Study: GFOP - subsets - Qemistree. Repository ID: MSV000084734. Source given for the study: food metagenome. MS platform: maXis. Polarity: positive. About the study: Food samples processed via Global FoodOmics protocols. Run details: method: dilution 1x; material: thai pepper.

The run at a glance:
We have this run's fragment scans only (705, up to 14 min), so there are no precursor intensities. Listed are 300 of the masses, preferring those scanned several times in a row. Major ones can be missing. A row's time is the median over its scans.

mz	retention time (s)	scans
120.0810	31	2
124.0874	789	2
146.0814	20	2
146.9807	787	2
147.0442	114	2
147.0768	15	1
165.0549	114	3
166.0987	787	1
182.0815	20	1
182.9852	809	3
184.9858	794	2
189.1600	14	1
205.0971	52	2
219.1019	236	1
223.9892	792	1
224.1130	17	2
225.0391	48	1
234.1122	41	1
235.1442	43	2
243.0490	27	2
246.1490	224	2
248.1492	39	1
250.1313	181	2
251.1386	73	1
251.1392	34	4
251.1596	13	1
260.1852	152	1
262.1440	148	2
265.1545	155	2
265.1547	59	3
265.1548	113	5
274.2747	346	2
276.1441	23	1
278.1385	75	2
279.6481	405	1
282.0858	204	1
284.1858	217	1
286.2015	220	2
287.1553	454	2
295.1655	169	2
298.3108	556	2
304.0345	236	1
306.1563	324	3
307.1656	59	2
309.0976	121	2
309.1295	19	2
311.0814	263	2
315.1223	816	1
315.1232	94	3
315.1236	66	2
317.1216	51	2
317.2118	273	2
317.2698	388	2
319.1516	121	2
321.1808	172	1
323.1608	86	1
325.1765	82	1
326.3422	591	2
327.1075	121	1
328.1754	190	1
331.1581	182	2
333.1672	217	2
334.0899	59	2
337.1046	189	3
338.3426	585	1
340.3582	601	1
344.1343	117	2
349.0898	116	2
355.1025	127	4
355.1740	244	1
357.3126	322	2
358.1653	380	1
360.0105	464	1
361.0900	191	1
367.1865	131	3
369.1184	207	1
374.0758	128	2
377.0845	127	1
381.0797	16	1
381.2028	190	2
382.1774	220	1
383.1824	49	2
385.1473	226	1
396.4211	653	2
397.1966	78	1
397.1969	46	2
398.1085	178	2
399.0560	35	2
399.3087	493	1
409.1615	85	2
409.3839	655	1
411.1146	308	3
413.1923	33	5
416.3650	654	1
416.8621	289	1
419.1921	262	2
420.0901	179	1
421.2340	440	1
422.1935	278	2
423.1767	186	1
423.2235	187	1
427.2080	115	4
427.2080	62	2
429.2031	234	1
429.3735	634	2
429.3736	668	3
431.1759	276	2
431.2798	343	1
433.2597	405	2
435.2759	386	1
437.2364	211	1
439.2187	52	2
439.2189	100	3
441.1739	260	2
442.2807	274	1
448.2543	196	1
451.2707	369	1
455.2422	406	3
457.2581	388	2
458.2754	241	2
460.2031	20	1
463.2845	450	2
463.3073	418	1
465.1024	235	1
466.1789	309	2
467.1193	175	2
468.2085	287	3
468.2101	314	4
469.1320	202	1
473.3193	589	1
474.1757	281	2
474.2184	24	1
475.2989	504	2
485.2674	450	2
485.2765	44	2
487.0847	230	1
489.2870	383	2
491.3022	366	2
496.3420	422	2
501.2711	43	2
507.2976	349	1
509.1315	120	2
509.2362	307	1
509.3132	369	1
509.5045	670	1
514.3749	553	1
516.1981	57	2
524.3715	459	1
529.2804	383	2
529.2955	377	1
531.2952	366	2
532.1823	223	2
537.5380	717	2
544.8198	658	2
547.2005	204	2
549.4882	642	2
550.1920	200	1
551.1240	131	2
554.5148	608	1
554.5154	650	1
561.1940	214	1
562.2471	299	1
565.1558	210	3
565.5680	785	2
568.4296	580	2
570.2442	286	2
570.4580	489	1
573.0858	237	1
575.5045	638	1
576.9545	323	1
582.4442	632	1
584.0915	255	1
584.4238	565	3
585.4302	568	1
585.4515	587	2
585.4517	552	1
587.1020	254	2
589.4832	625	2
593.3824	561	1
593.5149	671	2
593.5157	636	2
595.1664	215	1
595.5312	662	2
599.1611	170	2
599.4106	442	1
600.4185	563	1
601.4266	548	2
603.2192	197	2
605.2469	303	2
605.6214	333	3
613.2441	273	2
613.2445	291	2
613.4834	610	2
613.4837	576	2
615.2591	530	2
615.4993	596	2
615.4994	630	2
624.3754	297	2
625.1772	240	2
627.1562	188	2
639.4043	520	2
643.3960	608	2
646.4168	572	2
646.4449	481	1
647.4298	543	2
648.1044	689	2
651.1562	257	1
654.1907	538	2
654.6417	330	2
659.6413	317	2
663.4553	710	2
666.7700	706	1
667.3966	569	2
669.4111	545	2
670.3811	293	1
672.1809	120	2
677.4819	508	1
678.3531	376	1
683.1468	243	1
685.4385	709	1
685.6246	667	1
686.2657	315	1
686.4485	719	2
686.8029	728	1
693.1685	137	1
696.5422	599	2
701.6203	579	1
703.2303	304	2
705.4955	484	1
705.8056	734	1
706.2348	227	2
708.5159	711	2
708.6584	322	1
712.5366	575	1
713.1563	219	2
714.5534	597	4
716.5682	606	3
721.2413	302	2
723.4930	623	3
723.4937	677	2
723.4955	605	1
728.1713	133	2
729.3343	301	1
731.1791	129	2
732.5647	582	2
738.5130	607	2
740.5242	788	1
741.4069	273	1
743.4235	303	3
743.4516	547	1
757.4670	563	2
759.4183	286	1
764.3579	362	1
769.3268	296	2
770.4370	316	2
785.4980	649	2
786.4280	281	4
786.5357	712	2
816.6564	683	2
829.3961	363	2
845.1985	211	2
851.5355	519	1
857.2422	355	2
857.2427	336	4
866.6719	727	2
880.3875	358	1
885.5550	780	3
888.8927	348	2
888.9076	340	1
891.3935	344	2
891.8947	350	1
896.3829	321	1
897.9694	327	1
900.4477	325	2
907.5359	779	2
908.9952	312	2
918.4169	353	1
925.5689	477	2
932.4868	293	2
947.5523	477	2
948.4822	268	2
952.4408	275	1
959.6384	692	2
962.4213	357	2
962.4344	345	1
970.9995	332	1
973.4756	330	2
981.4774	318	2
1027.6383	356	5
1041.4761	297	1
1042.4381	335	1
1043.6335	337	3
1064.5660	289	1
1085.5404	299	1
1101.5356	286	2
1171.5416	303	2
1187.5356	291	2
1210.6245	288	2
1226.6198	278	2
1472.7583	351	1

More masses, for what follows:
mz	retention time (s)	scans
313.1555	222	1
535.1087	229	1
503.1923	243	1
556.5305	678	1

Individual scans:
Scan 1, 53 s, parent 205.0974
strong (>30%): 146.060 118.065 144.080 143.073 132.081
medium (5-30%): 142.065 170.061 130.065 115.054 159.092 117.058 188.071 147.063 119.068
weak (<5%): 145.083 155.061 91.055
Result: Putatively Tryptophan (C11H12N2O2, [M+H]+): NC(Cc1c[nH]c2ccccc12)C(=O)O. Class: Indoles and derivatives.
Fragment ions: 188.071 C11H10NO2+ loss of NH3; 170.061 C11H8NO+ loss of H2O + NH3; 159.092 C10H11N2+ tryptophan immonium; 146.060 C9H8NO+ loss of C2H5NO; 144.080 C10H10N+ loss of CH3NO2; 143.073 C10H9N+•; 142.065 C10H8N+ loss of CH5NO2; 132.081 C9H10N+ from *Cc1c[nH]c2ccccc12; 130.065 C9H8N+ indolylmethyl (quinolinium); 118.065 C8H8N+ from *c1c[nH]c2ccccc12; 117.058 C8H7N+•; 115.054 C9H7+ loss of C2H6N2O2; 91.055 C7H7+

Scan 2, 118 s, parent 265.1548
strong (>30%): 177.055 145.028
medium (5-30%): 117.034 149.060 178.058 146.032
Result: [M+H]+, C14H20N2O3, COc1cc(C=CC(=O)NCCCCN)ccc1O, Feruloylputrescine [level 2]. Compound class: Phenylpropanoids and polyketides / Cinnamic acids and derivatives.
Fragment ions: 177.055 C10H9O3+ feruloyl acylium; 149.060 C9H9O2+ from *C=Cc1ccc(O)c(OC)c1; 145.028 C9H5O2+; 117.034 C8H5O+

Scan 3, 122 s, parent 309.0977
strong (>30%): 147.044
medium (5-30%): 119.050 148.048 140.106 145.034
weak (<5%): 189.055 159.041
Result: Tentatively O=C(C=Cc1ccc(O)cc1)OC1C(O)OC(CO)C(O)C1O or a related isomer (C15H18O8, [M+H-H2O]+). Likely class: Cinnamic acids and derivatives.
Fragment ions: 189.055 C11H9O3+; 147.044 C9H7O2+; 119.050 C8H7O+

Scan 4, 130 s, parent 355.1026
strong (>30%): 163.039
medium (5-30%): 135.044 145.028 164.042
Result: Chlorogenic Acid, C16H18O9, [M+H]+, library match (level 2). SMILES O=C(C=Cc1ccc(O)c(O)c1)OC1CC(O)(C(=O)O)CC(O)C1O Ambiguous: Cryptochlorogenic acid (O=C(C=Cc1ccc(O)c(O)c1)OC1C(O)CC(O)(C(=O)O)CC1O) fits too. Compound class: Organooxygen compounds.
Fragment ions: 163.039 C9H7O3+; 145.028 C9H5O2+; 135.044 C8H7O2+

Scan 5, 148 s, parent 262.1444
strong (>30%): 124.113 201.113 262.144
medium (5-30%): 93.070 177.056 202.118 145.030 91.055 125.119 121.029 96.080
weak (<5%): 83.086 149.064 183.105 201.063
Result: Likely Cochlearine, CN1C2CCC1CC(OC(=O)c1cccc(O)c1)C2 or a close isomer (C15H19NO3, [M+H]+).
Fragment ions: 262.144 precursor; 177.056 C10H9O3+ loss of C5H11N; 124.113 C8H14N+; 121.029 C7H5O2+; 96.080 C6H10N+; 93.070 C7H9+; 91.055 C7H7+; 83.086 C6H11+
Structure candidates for C15H19NO3 [M+H]+, most likely first: 0.48 Cochlearine, CN1C2CCC1CC(OC(=O)c1cccc(O)c1)C2; 0.20 O-(4-Hydroxybenzoyl)tropine, CN1C2CCC1CC(OC(=O)c1ccc(O)cc1)C2; 0.32 not listed

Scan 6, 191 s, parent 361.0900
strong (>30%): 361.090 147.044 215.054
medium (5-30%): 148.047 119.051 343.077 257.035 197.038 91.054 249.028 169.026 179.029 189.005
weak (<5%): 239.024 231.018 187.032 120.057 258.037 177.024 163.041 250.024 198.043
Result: Tentatively O=C(C=Cc1ccc(O)cc1)OC1CC(O)(C(=O)O)CC(O)C1O or a related isomer (C16H18O8, [M+Na]+). Likely class: Organooxygen compounds. A better scan would help confirm this.
Fragment ions: 361.090 precursor; 169.026 C9H6NaO2+; 147.044 C9H7O2+; 91.054 C7H7+
Structure candidates for C16H18O8 [M+Na]+, most likely first: 0.36 O=C(C=Cc1ccc(O)cc1)OC1CC(O)(C(=O)O)CC(O)C1O; 0.10 4-P-Coumaroylquinic acid, O=C(C=Cc1ccc(O)cc1)OC1C(O)CC(O)(C(=O)O)CC1O; 0.03 O=C(C=Cc1ccc(O)cc1)OC(=O)C1(O)CC(O)C(O)C(O)C1; 0.51 not listed

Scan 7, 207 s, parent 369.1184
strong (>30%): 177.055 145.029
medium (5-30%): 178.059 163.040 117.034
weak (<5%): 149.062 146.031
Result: 3-O-Feruloylquinic acid, COc1cc(C=CC(=O)OC2CC(O)(C(=O)O)CC(O)C2O)ccc1O or a close isomer (C17H20O9, [M+H]+). Likely class: Organooxygen compounds.
Fragment ions: 177.055 C10H9O3+; 145.029 C9H5O2+; 117.034 C8H5O+
Structure candidates for C17H20O9 [M+H]+, most likely first: 0.34 3-O-Feruloylquinic acid, COc1cc(C=CC(=O)OC2CC(O)(C(=O)O)CC(O)C2O)ccc1O; 0.08 COc1ccc(C=CC(=O)OC2CC(O)(C(=O)O)CC(O)C2O)cc1O; 0.04 4-Feruloylquinic acid, COc1cc(C=CC(=O)OC2C(O)CC(O)(C(=O)O)CC2O)ccc1O; 0.54 not listed

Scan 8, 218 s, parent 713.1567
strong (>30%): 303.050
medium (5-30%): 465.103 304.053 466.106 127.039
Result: Tentatively O=C(O)CC(=O)OCC1OC(Oc2c(-c3ccc(OC4OC(CO)C(O)C(O)C4O)c(O)c3)oc3cc(O)cc(O)c3c2=O)C(O)C(O)C1O or a related isomer (C30H32O20, [M+H]+). Likely class: Flavonoids.
Fragment ions: 465.103 C21H21O12+; 303.050 C15H11O7+; 127.039 C6H7O3+
Structure candidates for C30H32O20 [M+H]+, most likely first: 0.13 O=C(O)CC(=O)OCC1OC(Oc2c(-c3ccc(OC4OC(CO)C(O)C(O)C4O)c(O)c3)oc3cc(O)cc(O)c3c2=O)C(O)C(O)C1O; 0.87 not listed

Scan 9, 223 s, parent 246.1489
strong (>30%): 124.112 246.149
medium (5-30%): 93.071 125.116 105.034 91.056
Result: Tentatively 3beta-Benzoyloxytropane, CN1C2CCC1CC(OC(=O)c1ccccc1)C2 (C15H19NO2, [M+H]+). Likely class: Benzene and substituted derivatives.
Fragment ions: 246.149 precursor; 124.112 C8H14N+; 105.034 C7H5O+; 93.071 C7H9+
Structure candidates for C15H19NO2 [M+H]+, most likely first: 0.65 3beta-Benzoyloxytropane, CN1C2CCC1CC(OC(=O)c1ccccc1)C2; 0.35 not listed

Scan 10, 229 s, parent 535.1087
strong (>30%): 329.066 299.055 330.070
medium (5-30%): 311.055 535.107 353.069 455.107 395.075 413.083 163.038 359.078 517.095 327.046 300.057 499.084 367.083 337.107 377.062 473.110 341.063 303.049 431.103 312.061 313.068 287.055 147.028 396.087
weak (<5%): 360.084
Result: Tentatively O=C(O)CC(=O)OC1C(c2c(O)cc(O)c3c(=O)cc(-c4ccc(O)c(O)c4)oc23)OC(CO)C(O)C1O or a related isomer (C24H22O14, [M+H]+).
Fragment ions: 535.107 precursor; 473.110 C23H21O11+ loss of CH2O3; 395.075 C21H15O8+; 367.083 C20H15O7+; 359.078 C18H15O8+; 337.107 C20H17O5+; 329.066 C17H13O7+; 311.055 C17H11O6+; 303.049 C15H11O7+; 299.055 C16H11O6+; 287.055 C15H11O6+; 163.038 C9H7O3+
Structure candidates for C24H22O14 [M+H]+, most likely first: 0.35 O=C(O)CC(=O)OC1C(c2c(O)cc(O)c3c(=O)cc(-c4ccc(O)c(O)c4)oc23)OC(CO)C(O)C1O; 0.10 O=C(O)CC(=O)OCC1OC(c2c(O)cc3oc(-c4ccc(O)c(O)c4)cc(=O)c3c2O)C(O)C(O)C1O; 0.03 O=C(O)CC(=O)OC1C(c2c(O)cc3oc(-c4ccc(O)c(O)c4)cc(=O)c3c2O)OC(CO)C(O)C1O (in silico); 0.52 not listed

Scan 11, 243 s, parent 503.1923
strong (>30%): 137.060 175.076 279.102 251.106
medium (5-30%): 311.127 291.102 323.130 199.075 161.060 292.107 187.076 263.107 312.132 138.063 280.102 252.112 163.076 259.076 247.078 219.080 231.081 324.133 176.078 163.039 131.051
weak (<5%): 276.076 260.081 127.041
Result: Dehydrodiconiferyl alcohol 4-O-beta-D-glucopyranoside, C26H32O11, [M+H-H2O]+, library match (level 2). SMILES COc1cc(C2Oc3c(OC)cc(C=CCO)cc3C2CO)ccc1OC1OC(CO)C(O)C(O)C1O Isomers are not excluded. (Phenylpropanoids and polyketides > 2-arylbenzofuran flavonoids).
Fragment ions: 323.130 C20H19O4+; 311.127 C19H19O4+; 291.102 C19H15O3+; 279.102 C18H15O3+; 263.107 C18H15O2+; 259.076 C18H11O2+; 251.106 C17H15O2+; 231.081 C17H11O+; 219.080 C16H11O+; 199.075 C13H11O2+; 187.076 C12H11O2+; 175.076 C11H11O2+; 161.060 C10H9O2+; 137.060 C8H9O2+

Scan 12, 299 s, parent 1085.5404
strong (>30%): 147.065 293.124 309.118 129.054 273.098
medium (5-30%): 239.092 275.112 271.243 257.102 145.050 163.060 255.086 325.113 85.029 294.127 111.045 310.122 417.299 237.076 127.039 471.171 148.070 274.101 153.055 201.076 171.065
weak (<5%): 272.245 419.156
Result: [M+H]+ of Capsianoside ii (C50H84O25); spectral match. C=CC(C)(CCC=C(C)CCC=C(C)CCC=C(C)COC1OC(C)C(O)C(OC2OC(COC3OC(C)C(O)C(O)C3O)C(O)C(O)C2O)C1O)OC1OC(CO)C(O)C(O)C1OC1OC(CO)C(O)C(O)C1O No standard was run, so an isomer is possible. (Lipids and lipid-like molecules / Prenol lipids).
Fragment ions: 471.171 C18H31O14+; 419.156 C18H27O11+; 417.299 C26H41O4+; 325.113 C12H21O10+; 309.118 C12H21O9+; 293.124 C12H21O8+; 275.112 C12H19O7+; 273.098 C12H17O7+; 271.243 C20H31+; 257.102 C12H17O6+; 255.086 C12H15O6+; 239.092 C12H15O5+; 237.076 C12H13O5+; 201.076 C9H13O5+; 171.065 C8H11O4+; 163.060 C6H11O5+; 153.055 C8H9O3+; 147.065 C6H11O4+; 145.050 C6H9O4+; 129.054 C6H9O3+; 127.039 C6H7O3+; 111.045 C6H7O2+; 85.029 C4H5O2+

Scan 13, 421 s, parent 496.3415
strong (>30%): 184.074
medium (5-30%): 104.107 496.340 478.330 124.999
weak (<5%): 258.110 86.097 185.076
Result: Lipid: LPC 16:0 (C24H50NO7P, [M+H]+).
Fragment ions: 496.340 precursor; 478.330 C24H49NO6P+ loss of H2O; 258.110 C8H21NO6P+; 184.074 C5H15NO4P+; 104.107 C5H14NO+; 86.097 C5H12N+

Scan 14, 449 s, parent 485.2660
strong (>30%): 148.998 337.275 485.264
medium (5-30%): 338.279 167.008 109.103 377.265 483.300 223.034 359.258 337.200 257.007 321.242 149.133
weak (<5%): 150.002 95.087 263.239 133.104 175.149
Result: Tentatively CCCCCC=CCC=CCCCCCCCC(=O)OCC(O)COP(=O)(O)OCC or a related isomer (C23H43O7P, [M+Na]+). Likely class: Glycerophospholipids.
Fragment ions: 485.264 precursor; 377.265 C21H38NaO4+; 359.258 C21H36NaO3+; 337.275 C21H37O3+; 223.034 C5H13NaO6P+; 175.149 C13H19+; 167.008 C2H9NaO5P+; 149.133 C11H17+; 148.998 C2H7NaO4P+
Structure candidates for C23H43O7P [M+Na]+, most likely first: 0.35 CCCCCC=CCC=CCCCCCCCC(=O)OCC(O)COP(=O)(O)OCC; 0.07 CCCCCC=CCC=CCCCCCCCC(=O)OCC(O)COP(=O)(OC)OC (in silico); 0.58 not listed

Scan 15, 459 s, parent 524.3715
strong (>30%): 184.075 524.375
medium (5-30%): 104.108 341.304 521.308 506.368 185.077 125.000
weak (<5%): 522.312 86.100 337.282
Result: Lipid: LPC 18:0 (C26H54NO7P, [M+H]+).
Fragment ions: 524.375 precursor; 125.000 C2H6O4P+

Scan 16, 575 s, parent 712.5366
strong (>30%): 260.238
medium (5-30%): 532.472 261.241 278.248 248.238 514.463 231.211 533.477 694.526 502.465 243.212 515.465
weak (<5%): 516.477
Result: Tentatively the lipid HexCer 34:3;O3 (C40H73NO9, [M+H]+).
Fragment ions: 694.526 C40H72NO8+ loss of H2O; 532.472 C34H62NO3+; 516.477 C34H62NO2+; 514.463 C34H60NO2+; 278.248 C18H32NO+; 260.238 C18H30N+; 248.238 C17H30N+; 243.212 C18H27+; 231.211 C17H27+

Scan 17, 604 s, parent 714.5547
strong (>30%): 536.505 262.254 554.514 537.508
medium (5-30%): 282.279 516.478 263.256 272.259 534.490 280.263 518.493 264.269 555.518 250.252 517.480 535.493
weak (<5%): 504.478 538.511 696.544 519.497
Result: Tentatively the lipid HexCer 34:2;O3 (C40H75NO9, [M+H]+).
Fragment ions: 696.544 C40H74NO8+ loss of H2O; 554.514 C34H68NO4+; 536.505 C34H66NO3+; 534.490 C34H64NO3+; 518.493 C34H64NO2+; 516.478 C34H62NO2+; 504.478 C33H62NO2+; 282.279 C18H36NO+; 280.263 C18H34NO+; 272.259 C16H34NO2+; 264.269 C18H34N+; 262.254 C18H32N+; 250.252 C17H32N+

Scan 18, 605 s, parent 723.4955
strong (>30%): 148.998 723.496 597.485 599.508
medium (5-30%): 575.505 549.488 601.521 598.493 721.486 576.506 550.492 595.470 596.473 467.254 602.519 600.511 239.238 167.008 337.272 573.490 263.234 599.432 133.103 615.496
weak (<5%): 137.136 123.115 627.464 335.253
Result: Tentatively CCCCCC=CCC=CCCCCCCCC(=O)OCC(COP(=O)(O)OCC)OC(=O)CCCCCCCCCCCCCCC or a related isomer (C39H73O8P, [M+Na]+). Likely class: Glycerophospholipids. This ion alone may not settle the call.
Fragment ions: 723.496 precursor; 615.496 C37H68NaO5+; 598.493 C37H67NaO4+•; 573.490 C37H65O4+; 467.254 C23H41NaO6P+; 337.272 C19H38NaO3+; 263.234 C16H32NaO+; 239.238 C16H31O+; 167.008 C2H9NaO5P+; 148.998 C2H7NaO4P+

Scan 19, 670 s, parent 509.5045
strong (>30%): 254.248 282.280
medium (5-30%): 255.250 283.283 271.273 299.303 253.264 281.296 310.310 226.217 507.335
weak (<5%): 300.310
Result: Tentatively N-[2-(tetradecanoylamino)ethyl]hexadecanamide, CCCCCCCCCCCCCCCC(=O)NCCNC(=O)CCCCCCCCCCCCC or a related isomer (C32H64N2O2, [M+H]+). Likely class: Fatty Acyls.
Fragment ions: 310.310 C20H40NO+; 282.280 C18H36NO+; 281.296 C18H37N2+; 254.248 C16H32NO+; 253.264 C16H33N2+; 226.217 C14H28NO+

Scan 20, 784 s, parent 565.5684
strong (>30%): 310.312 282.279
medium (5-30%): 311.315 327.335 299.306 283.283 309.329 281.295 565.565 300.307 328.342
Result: Likely N-[2-(hexadecanoylamino)ethyl]octadecanamide, CCCCCCCCCCCCCCCCCC(=O)NCCNC(=O)CCCCCCCCCCCCCCC or a close isomer (C36H72N2O2, [M+H]+). Likely class: Fatty Acyls. A better scan would help confirm this.
Fragment ions: 565.565 precursor; 310.312 C20H40NO+; 299.306 C18H39N2O+; 282.279 C18H36NO+; 281.295 C18H37N2+

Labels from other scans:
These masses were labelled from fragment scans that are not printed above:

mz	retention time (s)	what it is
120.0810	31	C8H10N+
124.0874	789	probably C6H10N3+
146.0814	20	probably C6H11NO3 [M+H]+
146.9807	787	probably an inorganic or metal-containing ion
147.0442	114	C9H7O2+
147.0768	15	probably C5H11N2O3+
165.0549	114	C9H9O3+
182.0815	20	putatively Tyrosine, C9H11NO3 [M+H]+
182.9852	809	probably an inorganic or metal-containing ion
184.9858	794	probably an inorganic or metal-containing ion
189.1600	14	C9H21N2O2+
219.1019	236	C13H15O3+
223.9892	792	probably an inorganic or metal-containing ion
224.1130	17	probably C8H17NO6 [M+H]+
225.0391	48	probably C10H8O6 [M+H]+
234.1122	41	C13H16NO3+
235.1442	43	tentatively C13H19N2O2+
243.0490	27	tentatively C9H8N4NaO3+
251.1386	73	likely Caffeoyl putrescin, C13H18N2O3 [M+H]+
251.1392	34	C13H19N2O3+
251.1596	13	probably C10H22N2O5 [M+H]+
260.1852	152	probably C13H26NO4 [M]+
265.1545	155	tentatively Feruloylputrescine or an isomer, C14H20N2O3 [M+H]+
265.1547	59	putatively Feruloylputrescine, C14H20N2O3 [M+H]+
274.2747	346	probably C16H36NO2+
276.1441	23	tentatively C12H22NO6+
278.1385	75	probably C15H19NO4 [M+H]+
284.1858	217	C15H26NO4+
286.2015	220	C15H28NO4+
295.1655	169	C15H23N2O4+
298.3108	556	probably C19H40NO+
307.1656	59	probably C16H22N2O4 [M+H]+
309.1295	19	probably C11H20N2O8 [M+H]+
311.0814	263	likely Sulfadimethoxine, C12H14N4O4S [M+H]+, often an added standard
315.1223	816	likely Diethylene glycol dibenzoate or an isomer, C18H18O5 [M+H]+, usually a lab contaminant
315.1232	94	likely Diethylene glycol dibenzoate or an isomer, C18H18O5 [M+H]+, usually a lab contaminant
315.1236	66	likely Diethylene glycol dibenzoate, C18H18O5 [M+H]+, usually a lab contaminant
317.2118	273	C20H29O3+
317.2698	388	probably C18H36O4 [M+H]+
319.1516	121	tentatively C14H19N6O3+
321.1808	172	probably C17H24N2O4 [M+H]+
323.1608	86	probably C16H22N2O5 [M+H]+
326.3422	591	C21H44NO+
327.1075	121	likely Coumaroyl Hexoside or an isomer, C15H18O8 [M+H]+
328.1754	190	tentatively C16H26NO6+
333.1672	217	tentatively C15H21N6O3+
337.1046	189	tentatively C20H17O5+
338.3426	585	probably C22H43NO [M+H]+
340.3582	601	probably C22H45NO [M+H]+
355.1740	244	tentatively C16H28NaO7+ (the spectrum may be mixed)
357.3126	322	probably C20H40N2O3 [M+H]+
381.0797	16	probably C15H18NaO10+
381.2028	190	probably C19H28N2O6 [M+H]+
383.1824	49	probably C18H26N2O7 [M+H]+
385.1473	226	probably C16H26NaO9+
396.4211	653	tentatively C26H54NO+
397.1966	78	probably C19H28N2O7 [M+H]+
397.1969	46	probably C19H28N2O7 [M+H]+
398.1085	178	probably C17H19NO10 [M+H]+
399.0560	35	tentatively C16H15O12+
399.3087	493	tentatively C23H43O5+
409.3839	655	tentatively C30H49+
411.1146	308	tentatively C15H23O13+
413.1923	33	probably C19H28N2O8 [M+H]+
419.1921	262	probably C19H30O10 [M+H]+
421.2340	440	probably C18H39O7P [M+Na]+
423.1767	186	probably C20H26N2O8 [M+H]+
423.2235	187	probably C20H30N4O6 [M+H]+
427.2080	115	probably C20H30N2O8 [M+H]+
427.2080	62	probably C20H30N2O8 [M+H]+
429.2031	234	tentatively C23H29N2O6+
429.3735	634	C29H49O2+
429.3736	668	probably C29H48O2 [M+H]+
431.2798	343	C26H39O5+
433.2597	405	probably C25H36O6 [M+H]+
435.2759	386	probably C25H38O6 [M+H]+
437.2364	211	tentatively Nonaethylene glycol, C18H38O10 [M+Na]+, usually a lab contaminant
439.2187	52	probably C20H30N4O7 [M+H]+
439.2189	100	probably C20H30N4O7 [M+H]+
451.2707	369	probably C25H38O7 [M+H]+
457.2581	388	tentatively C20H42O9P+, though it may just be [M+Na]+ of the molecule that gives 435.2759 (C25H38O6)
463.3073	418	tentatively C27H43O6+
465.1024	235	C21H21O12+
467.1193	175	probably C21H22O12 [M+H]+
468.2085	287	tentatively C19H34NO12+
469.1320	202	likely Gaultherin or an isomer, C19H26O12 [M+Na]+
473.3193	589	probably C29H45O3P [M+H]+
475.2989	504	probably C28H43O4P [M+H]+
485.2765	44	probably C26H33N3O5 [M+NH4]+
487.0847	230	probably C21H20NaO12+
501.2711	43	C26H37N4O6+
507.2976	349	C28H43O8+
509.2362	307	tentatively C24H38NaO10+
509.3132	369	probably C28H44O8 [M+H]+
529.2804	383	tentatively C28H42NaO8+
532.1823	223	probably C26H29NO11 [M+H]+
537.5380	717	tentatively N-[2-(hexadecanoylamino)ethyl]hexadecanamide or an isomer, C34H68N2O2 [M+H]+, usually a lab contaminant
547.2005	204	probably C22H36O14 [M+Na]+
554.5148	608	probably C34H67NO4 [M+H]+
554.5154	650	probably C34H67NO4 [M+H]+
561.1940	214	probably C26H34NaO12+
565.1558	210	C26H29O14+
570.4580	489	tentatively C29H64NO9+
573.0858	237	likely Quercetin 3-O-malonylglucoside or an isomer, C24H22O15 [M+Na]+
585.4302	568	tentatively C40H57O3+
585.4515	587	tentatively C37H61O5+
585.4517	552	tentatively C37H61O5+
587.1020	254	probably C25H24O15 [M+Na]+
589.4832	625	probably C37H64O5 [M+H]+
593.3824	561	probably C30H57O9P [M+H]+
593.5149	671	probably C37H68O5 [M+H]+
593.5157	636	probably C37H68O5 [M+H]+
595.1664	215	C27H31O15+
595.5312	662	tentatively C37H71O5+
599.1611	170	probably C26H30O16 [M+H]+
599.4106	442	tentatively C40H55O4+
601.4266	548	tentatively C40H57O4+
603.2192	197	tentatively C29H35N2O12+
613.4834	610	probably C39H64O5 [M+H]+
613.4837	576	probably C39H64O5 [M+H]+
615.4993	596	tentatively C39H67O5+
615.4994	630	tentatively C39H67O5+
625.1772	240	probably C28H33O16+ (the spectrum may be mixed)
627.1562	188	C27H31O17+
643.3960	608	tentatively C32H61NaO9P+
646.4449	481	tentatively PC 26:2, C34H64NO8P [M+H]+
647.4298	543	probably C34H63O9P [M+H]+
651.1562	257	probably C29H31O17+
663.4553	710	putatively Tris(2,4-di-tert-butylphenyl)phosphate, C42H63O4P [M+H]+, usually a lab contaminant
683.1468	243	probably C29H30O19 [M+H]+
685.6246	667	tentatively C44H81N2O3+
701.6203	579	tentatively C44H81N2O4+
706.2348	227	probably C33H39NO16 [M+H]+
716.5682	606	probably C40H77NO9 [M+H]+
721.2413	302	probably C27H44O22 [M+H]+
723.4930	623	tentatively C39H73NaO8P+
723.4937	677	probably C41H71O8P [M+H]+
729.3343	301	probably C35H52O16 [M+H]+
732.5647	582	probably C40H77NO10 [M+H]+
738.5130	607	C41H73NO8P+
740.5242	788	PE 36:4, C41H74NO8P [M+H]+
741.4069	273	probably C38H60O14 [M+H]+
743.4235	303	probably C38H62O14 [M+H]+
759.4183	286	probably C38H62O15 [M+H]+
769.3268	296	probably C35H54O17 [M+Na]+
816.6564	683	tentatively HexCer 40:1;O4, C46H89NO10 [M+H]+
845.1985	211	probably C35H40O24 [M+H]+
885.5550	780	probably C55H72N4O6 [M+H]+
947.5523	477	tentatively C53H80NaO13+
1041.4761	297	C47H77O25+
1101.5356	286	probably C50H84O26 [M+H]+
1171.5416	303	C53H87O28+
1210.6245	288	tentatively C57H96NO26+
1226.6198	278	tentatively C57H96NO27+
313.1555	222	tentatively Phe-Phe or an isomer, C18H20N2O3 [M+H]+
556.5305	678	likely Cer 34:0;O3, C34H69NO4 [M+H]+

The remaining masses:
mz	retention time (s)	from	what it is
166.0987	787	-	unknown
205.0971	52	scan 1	putatively Tryptophan, C11H12N2O2 [M+H]+
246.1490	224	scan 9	tentatively 3beta-Benzoyloxytropane, C15H19NO2 [M+H]+
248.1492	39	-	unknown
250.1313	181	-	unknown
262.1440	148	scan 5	likely Cochlearine or an isomer, C15H19NO3 [M+H]+
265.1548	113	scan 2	putatively Feruloylputrescine, C14H20N2O3 [M+H]+
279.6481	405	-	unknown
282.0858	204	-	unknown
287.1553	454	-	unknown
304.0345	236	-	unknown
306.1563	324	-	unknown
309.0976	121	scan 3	tentatively O=C(C=Cc1ccc(O)cc1)OC1C(O)OC(CO)C(O)C1O or an isomer, C15H18O8 [M+H-H2O]+
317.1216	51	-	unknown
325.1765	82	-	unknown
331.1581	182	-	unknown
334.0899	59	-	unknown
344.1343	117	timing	probably [M+NH4]+ of the molecule that gives 327.1075 (likely Coumaroyl Hexoside or an isomer)
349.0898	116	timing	probably [M+Na]+ of the molecule that gives 327.1075 (likely Coumaroyl Hexoside or an isomer)
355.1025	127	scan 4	putatively Chlorogenic Acid or an isomer, C16H18O9 [M+H]+
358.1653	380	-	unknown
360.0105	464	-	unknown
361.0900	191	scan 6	tentatively O=C(C=Cc1ccc(O)cc1)OC1CC(O)(C(=O)O)CC(O)C1O or an isomer, C16H18O8 [M+Na]+
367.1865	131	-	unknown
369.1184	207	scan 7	3-O-Feruloylquinic acid or an isomer, C17H20O9 [M+H]+
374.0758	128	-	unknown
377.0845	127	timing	probably [M+Na]+ of the molecule that gives 355.1025 (putatively Chlorogenic Acid or an isomer)
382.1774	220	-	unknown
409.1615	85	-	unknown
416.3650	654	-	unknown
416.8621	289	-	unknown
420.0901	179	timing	probably [M+Na]+ of the molecule that gives 398.1085 (C17H19NO10)
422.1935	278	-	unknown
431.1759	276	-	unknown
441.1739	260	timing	probably [M+Na]+ of the molecule that gives 419.1921 (C19H30O10)
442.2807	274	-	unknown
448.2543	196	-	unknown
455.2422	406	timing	probably [M+Na]+ of the molecule that gives 433.2597 (C25H36O6)
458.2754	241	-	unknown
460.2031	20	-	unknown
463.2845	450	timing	probably [M+H]+ of the molecule that gives 485.2674 (tentatively CCCCCC=CCC=CCCCCCCCC(=O)OCC(O)COP(=O)(O)OCC or an isomer)
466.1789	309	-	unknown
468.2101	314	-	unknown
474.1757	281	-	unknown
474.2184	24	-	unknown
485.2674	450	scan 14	tentatively CCCCCC=CCC=CCCCCCCCC(=O)OCC(O)COP(=O)(O)OCC or an isomer, C23H43O7P [M+Na]+
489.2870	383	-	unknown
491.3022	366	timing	probably [M+H-H2O]+ of the molecule that gives 509.3132 (C28H44O8)
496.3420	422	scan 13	LPC 16:0, C24H50NO7P [M+H]+
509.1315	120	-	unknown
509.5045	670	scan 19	tentatively N-[2-(tetradecanoylamino)ethyl]hexadecanamide or an isomer, C32H64N2O2 [M+H]+, usually a lab contaminant
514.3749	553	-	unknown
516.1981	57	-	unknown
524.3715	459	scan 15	LPC 18:0, C26H54NO7P [M+H]+
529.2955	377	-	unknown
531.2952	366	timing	probably [M+Na]+ of the molecule that gives 509.3132 (C28H44O8)
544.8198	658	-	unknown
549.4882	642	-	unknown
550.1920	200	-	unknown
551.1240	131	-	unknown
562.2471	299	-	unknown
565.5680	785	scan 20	likely N-[2-(hexadecanoylamino)ethyl]octadecanamide or an isomer, C36H72N2O2 [M+H]+, usually a lab contaminant
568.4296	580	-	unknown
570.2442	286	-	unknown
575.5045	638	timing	probably [M+H-H2O]+ of the molecule that gives 593.5157 (C37H68O5)
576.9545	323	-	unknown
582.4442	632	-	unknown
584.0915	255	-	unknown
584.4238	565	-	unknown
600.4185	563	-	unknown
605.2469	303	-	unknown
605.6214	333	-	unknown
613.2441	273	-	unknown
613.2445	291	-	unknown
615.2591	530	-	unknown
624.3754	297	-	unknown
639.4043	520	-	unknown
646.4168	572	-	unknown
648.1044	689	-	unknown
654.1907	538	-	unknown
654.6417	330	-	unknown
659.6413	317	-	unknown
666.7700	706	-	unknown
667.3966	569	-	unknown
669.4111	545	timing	probably [M+Na]+ of the molecule that gives 647.4298 (C34H63O9P)
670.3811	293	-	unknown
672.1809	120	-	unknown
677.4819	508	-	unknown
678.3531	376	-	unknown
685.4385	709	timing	probably [M+Na]+ of the molecule that gives 663.4553 (putatively Tris(2,4-di-tert-butylphenyl)phosphate), usually a lab contaminant
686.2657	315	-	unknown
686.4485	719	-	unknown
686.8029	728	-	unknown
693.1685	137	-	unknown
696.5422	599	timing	probably [M+H-H2O]+ of the molecule that gives 714.5534 (tentatively HexCer 34:2;O3)
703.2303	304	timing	probably [M+H-H2O]+ of the molecule that gives 721.2413 (C27H44O22)
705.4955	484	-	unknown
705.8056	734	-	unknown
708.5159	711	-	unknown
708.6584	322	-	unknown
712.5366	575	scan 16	tentatively HexCer 34:3;O3, C40H73NO9 [M+H]+
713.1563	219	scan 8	tentatively O=C(O)CC(=O)OCC1OC(Oc2c(-c3ccc(OC4OC(CO)C(O)C(O)C4O)c(O)c3)oc3cc(O)cc(O)c3c2=O)C(O)C(O)C1O or an isomer, C30H32O20 [M+H]+
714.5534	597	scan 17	tentatively HexCer 34:2;O3, C40H75NO9 [M+H]+
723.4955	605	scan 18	tentatively CCCCCC=CCC=CCCCCCCCC(=O)OCC(COP(=O)(O)OCC)OC(=O)CCCCCCCCCCCCCCC or an isomer, C39H73O8P [M+Na]+
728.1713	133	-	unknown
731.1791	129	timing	probably [2M+Na]+ of the molecule that gives 355.1025 (putatively Chlorogenic Acid or an isomer)
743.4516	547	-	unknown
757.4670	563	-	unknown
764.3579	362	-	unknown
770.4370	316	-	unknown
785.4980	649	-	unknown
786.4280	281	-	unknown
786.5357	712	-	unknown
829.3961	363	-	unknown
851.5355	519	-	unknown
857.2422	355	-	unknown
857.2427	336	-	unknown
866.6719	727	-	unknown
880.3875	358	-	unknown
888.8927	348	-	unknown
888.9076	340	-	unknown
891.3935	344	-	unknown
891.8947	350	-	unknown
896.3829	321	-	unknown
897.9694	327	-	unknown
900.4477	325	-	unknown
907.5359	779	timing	probably [M+Na]+ of the molecule that gives 885.5550 (C55H72N4O6)
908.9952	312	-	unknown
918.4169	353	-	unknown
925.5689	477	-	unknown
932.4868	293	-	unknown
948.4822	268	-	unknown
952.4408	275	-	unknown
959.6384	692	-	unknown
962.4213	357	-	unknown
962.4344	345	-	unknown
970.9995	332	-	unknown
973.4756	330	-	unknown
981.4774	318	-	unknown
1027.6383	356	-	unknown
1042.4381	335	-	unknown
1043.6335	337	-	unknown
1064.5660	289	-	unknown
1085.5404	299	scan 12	putatively Capsianoside ii or an isomer, C50H84O25 [M+H]+
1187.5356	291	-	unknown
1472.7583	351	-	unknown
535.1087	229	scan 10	tentatively O=C(O)CC(=O)OC1C(c2c(O)cc(O)c3c(=O)cc(-c4ccc(O)c(O)c4)oc23)OC(CO)C(O)C1O or an isomer, C24H22O14 [M+H]+
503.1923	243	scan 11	putatively Dehydrodiconiferyl alcohol 4-O-beta-D-glucopyranoside or an isomer, C26H32O11 [M+H-H2O]+

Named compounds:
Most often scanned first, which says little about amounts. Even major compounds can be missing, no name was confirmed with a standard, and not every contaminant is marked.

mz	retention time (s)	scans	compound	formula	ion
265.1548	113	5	putatively Feruloylputrescine	C14H20N2O3	[M+H]+
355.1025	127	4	putatively Chlorogenic Acid or an isomer	C16H18O9	[M+H]+
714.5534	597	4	tentatively HexCer 34:2;O3	C40H75NO9	[M+H]+
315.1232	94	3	likely Diethylene glycol dibenzoate or an isomer, usually a lab contaminant	C18H18O5	[M+H]+
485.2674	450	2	tentatively CCCCCC=CCC=CCCCCCCCC(=O)OCC(O)COP(=O)(O)OCC or an isomer	C23H43O7P	[M+Na]+
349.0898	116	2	likely Coumaroyl Hexoside or an isomer	C15H18O8	probably [M+Na]+
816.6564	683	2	tentatively HexCer 40:1;O4	C46H89NO10	[M+H]+
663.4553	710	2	putatively Tris(2,4-di-tert-butylphenyl)phosphate, usually a lab contaminant	C42H63O4P	[M+H]+
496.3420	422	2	LPC 16:0	C24H50NO7P	[M+H]+
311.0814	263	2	likely Sulfadimethoxine, often an added standard	C12H14N4O4S	[M+H]+
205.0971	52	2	putatively Tryptophan	C11H12N2O2	[M+H]+
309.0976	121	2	tentatively O=C(C=Cc1ccc(O)cc1)OC1C(O)OC(CO)C(O)C1O or an isomer	C15H18O8	[M+H-H2O]+
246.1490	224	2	tentatively 3beta-Benzoyloxytropane	C15H19NO2	[M+H]+
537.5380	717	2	tentatively N-[2-(hexadecanoylamino)ethyl]hexadecanamide or an isomer, usually a lab contaminant	C34H68N2O2	[M+H]+
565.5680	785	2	likely N-[2-(hexadecanoylamino)ethyl]octadecanamide or an isomer, usually a lab contaminant	C36H72N2O2	[M+H]+
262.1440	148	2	likely Cochlearine or an isomer	C15H19NO3	[M+H]+
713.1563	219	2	tentatively O=C(O)CC(=O)OCC1OC(Oc2c(-c3ccc(OC4OC(CO)C(O)C(O)C4O)c(O)c3)oc3cc(O)cc(O)c3c2=O)C(O)C(O)C1O or an isomer	C30H32O20	[M+H]+
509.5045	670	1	tentatively N-[2-(tetradecanoylamino)ethyl]hexadecanamide or an isomer, usually a lab contaminant	C32H64N2O2	[M+H]+
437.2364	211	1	tentatively Nonaethylene glycol, usually a lab contaminant	C18H38O10	[M+Na]+
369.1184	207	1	3-O-Feruloylquinic acid or an isomer	C17H20O9	[M+H]+
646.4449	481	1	tentatively PC 26:2	C34H64NO8P	[M+H]+
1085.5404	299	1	putatively Capsianoside ii or an isomer	C50H84O25	[M+H]+
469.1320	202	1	likely Gaultherin or an isomer	C19H26O12	[M+Na]+
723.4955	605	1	tentatively CCCCCC=CCC=CCCCCCCCC(=O)OCC(COP(=O)(O)OCC)OC(=O)CCCCCCCCCCCCCCC or an isomer	C39H73O8P	[M+Na]+
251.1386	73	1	likely Caffeoyl putrescin	C13H18N2O3	[M+H]+
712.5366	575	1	tentatively HexCer 34:3;O3	C40H73NO9	[M+H]+
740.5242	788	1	PE 36:4	C41H74NO8P	[M+H]+
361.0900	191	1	tentatively O=C(C=Cc1ccc(O)cc1)OC1CC(O)(C(=O)O)CC(O)C1O or an isomer	C16H18O8	[M+Na]+
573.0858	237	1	likely Quercetin 3-O-malonylglucoside or an isomer	C24H22O15	[M+Na]+
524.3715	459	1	LPC 18:0	C26H54NO7P	[M+H]+
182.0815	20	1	putatively Tyrosine	C9H11NO3	[M+H]+
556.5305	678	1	likely Cer 34:0;O3	C34H69NO4	[M+H]+
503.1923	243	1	putatively Dehydrodiconiferyl alcohol 4-O-beta-D-glucopyranoside or an isomer	C26H32O11	[M+H-H2O]+
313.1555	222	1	tentatively Phe-Phe or an isomer	C18H20N2O3	[M+H]+
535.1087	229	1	tentatively O=C(O)CC(=O)OC1C(c2c(O)cc(O)c3c(=O)cc(-c4ccc(O)c(O)c4)oc23)OC(CO)C(O)C1O or an isomer	C24H22O14	[M+H]+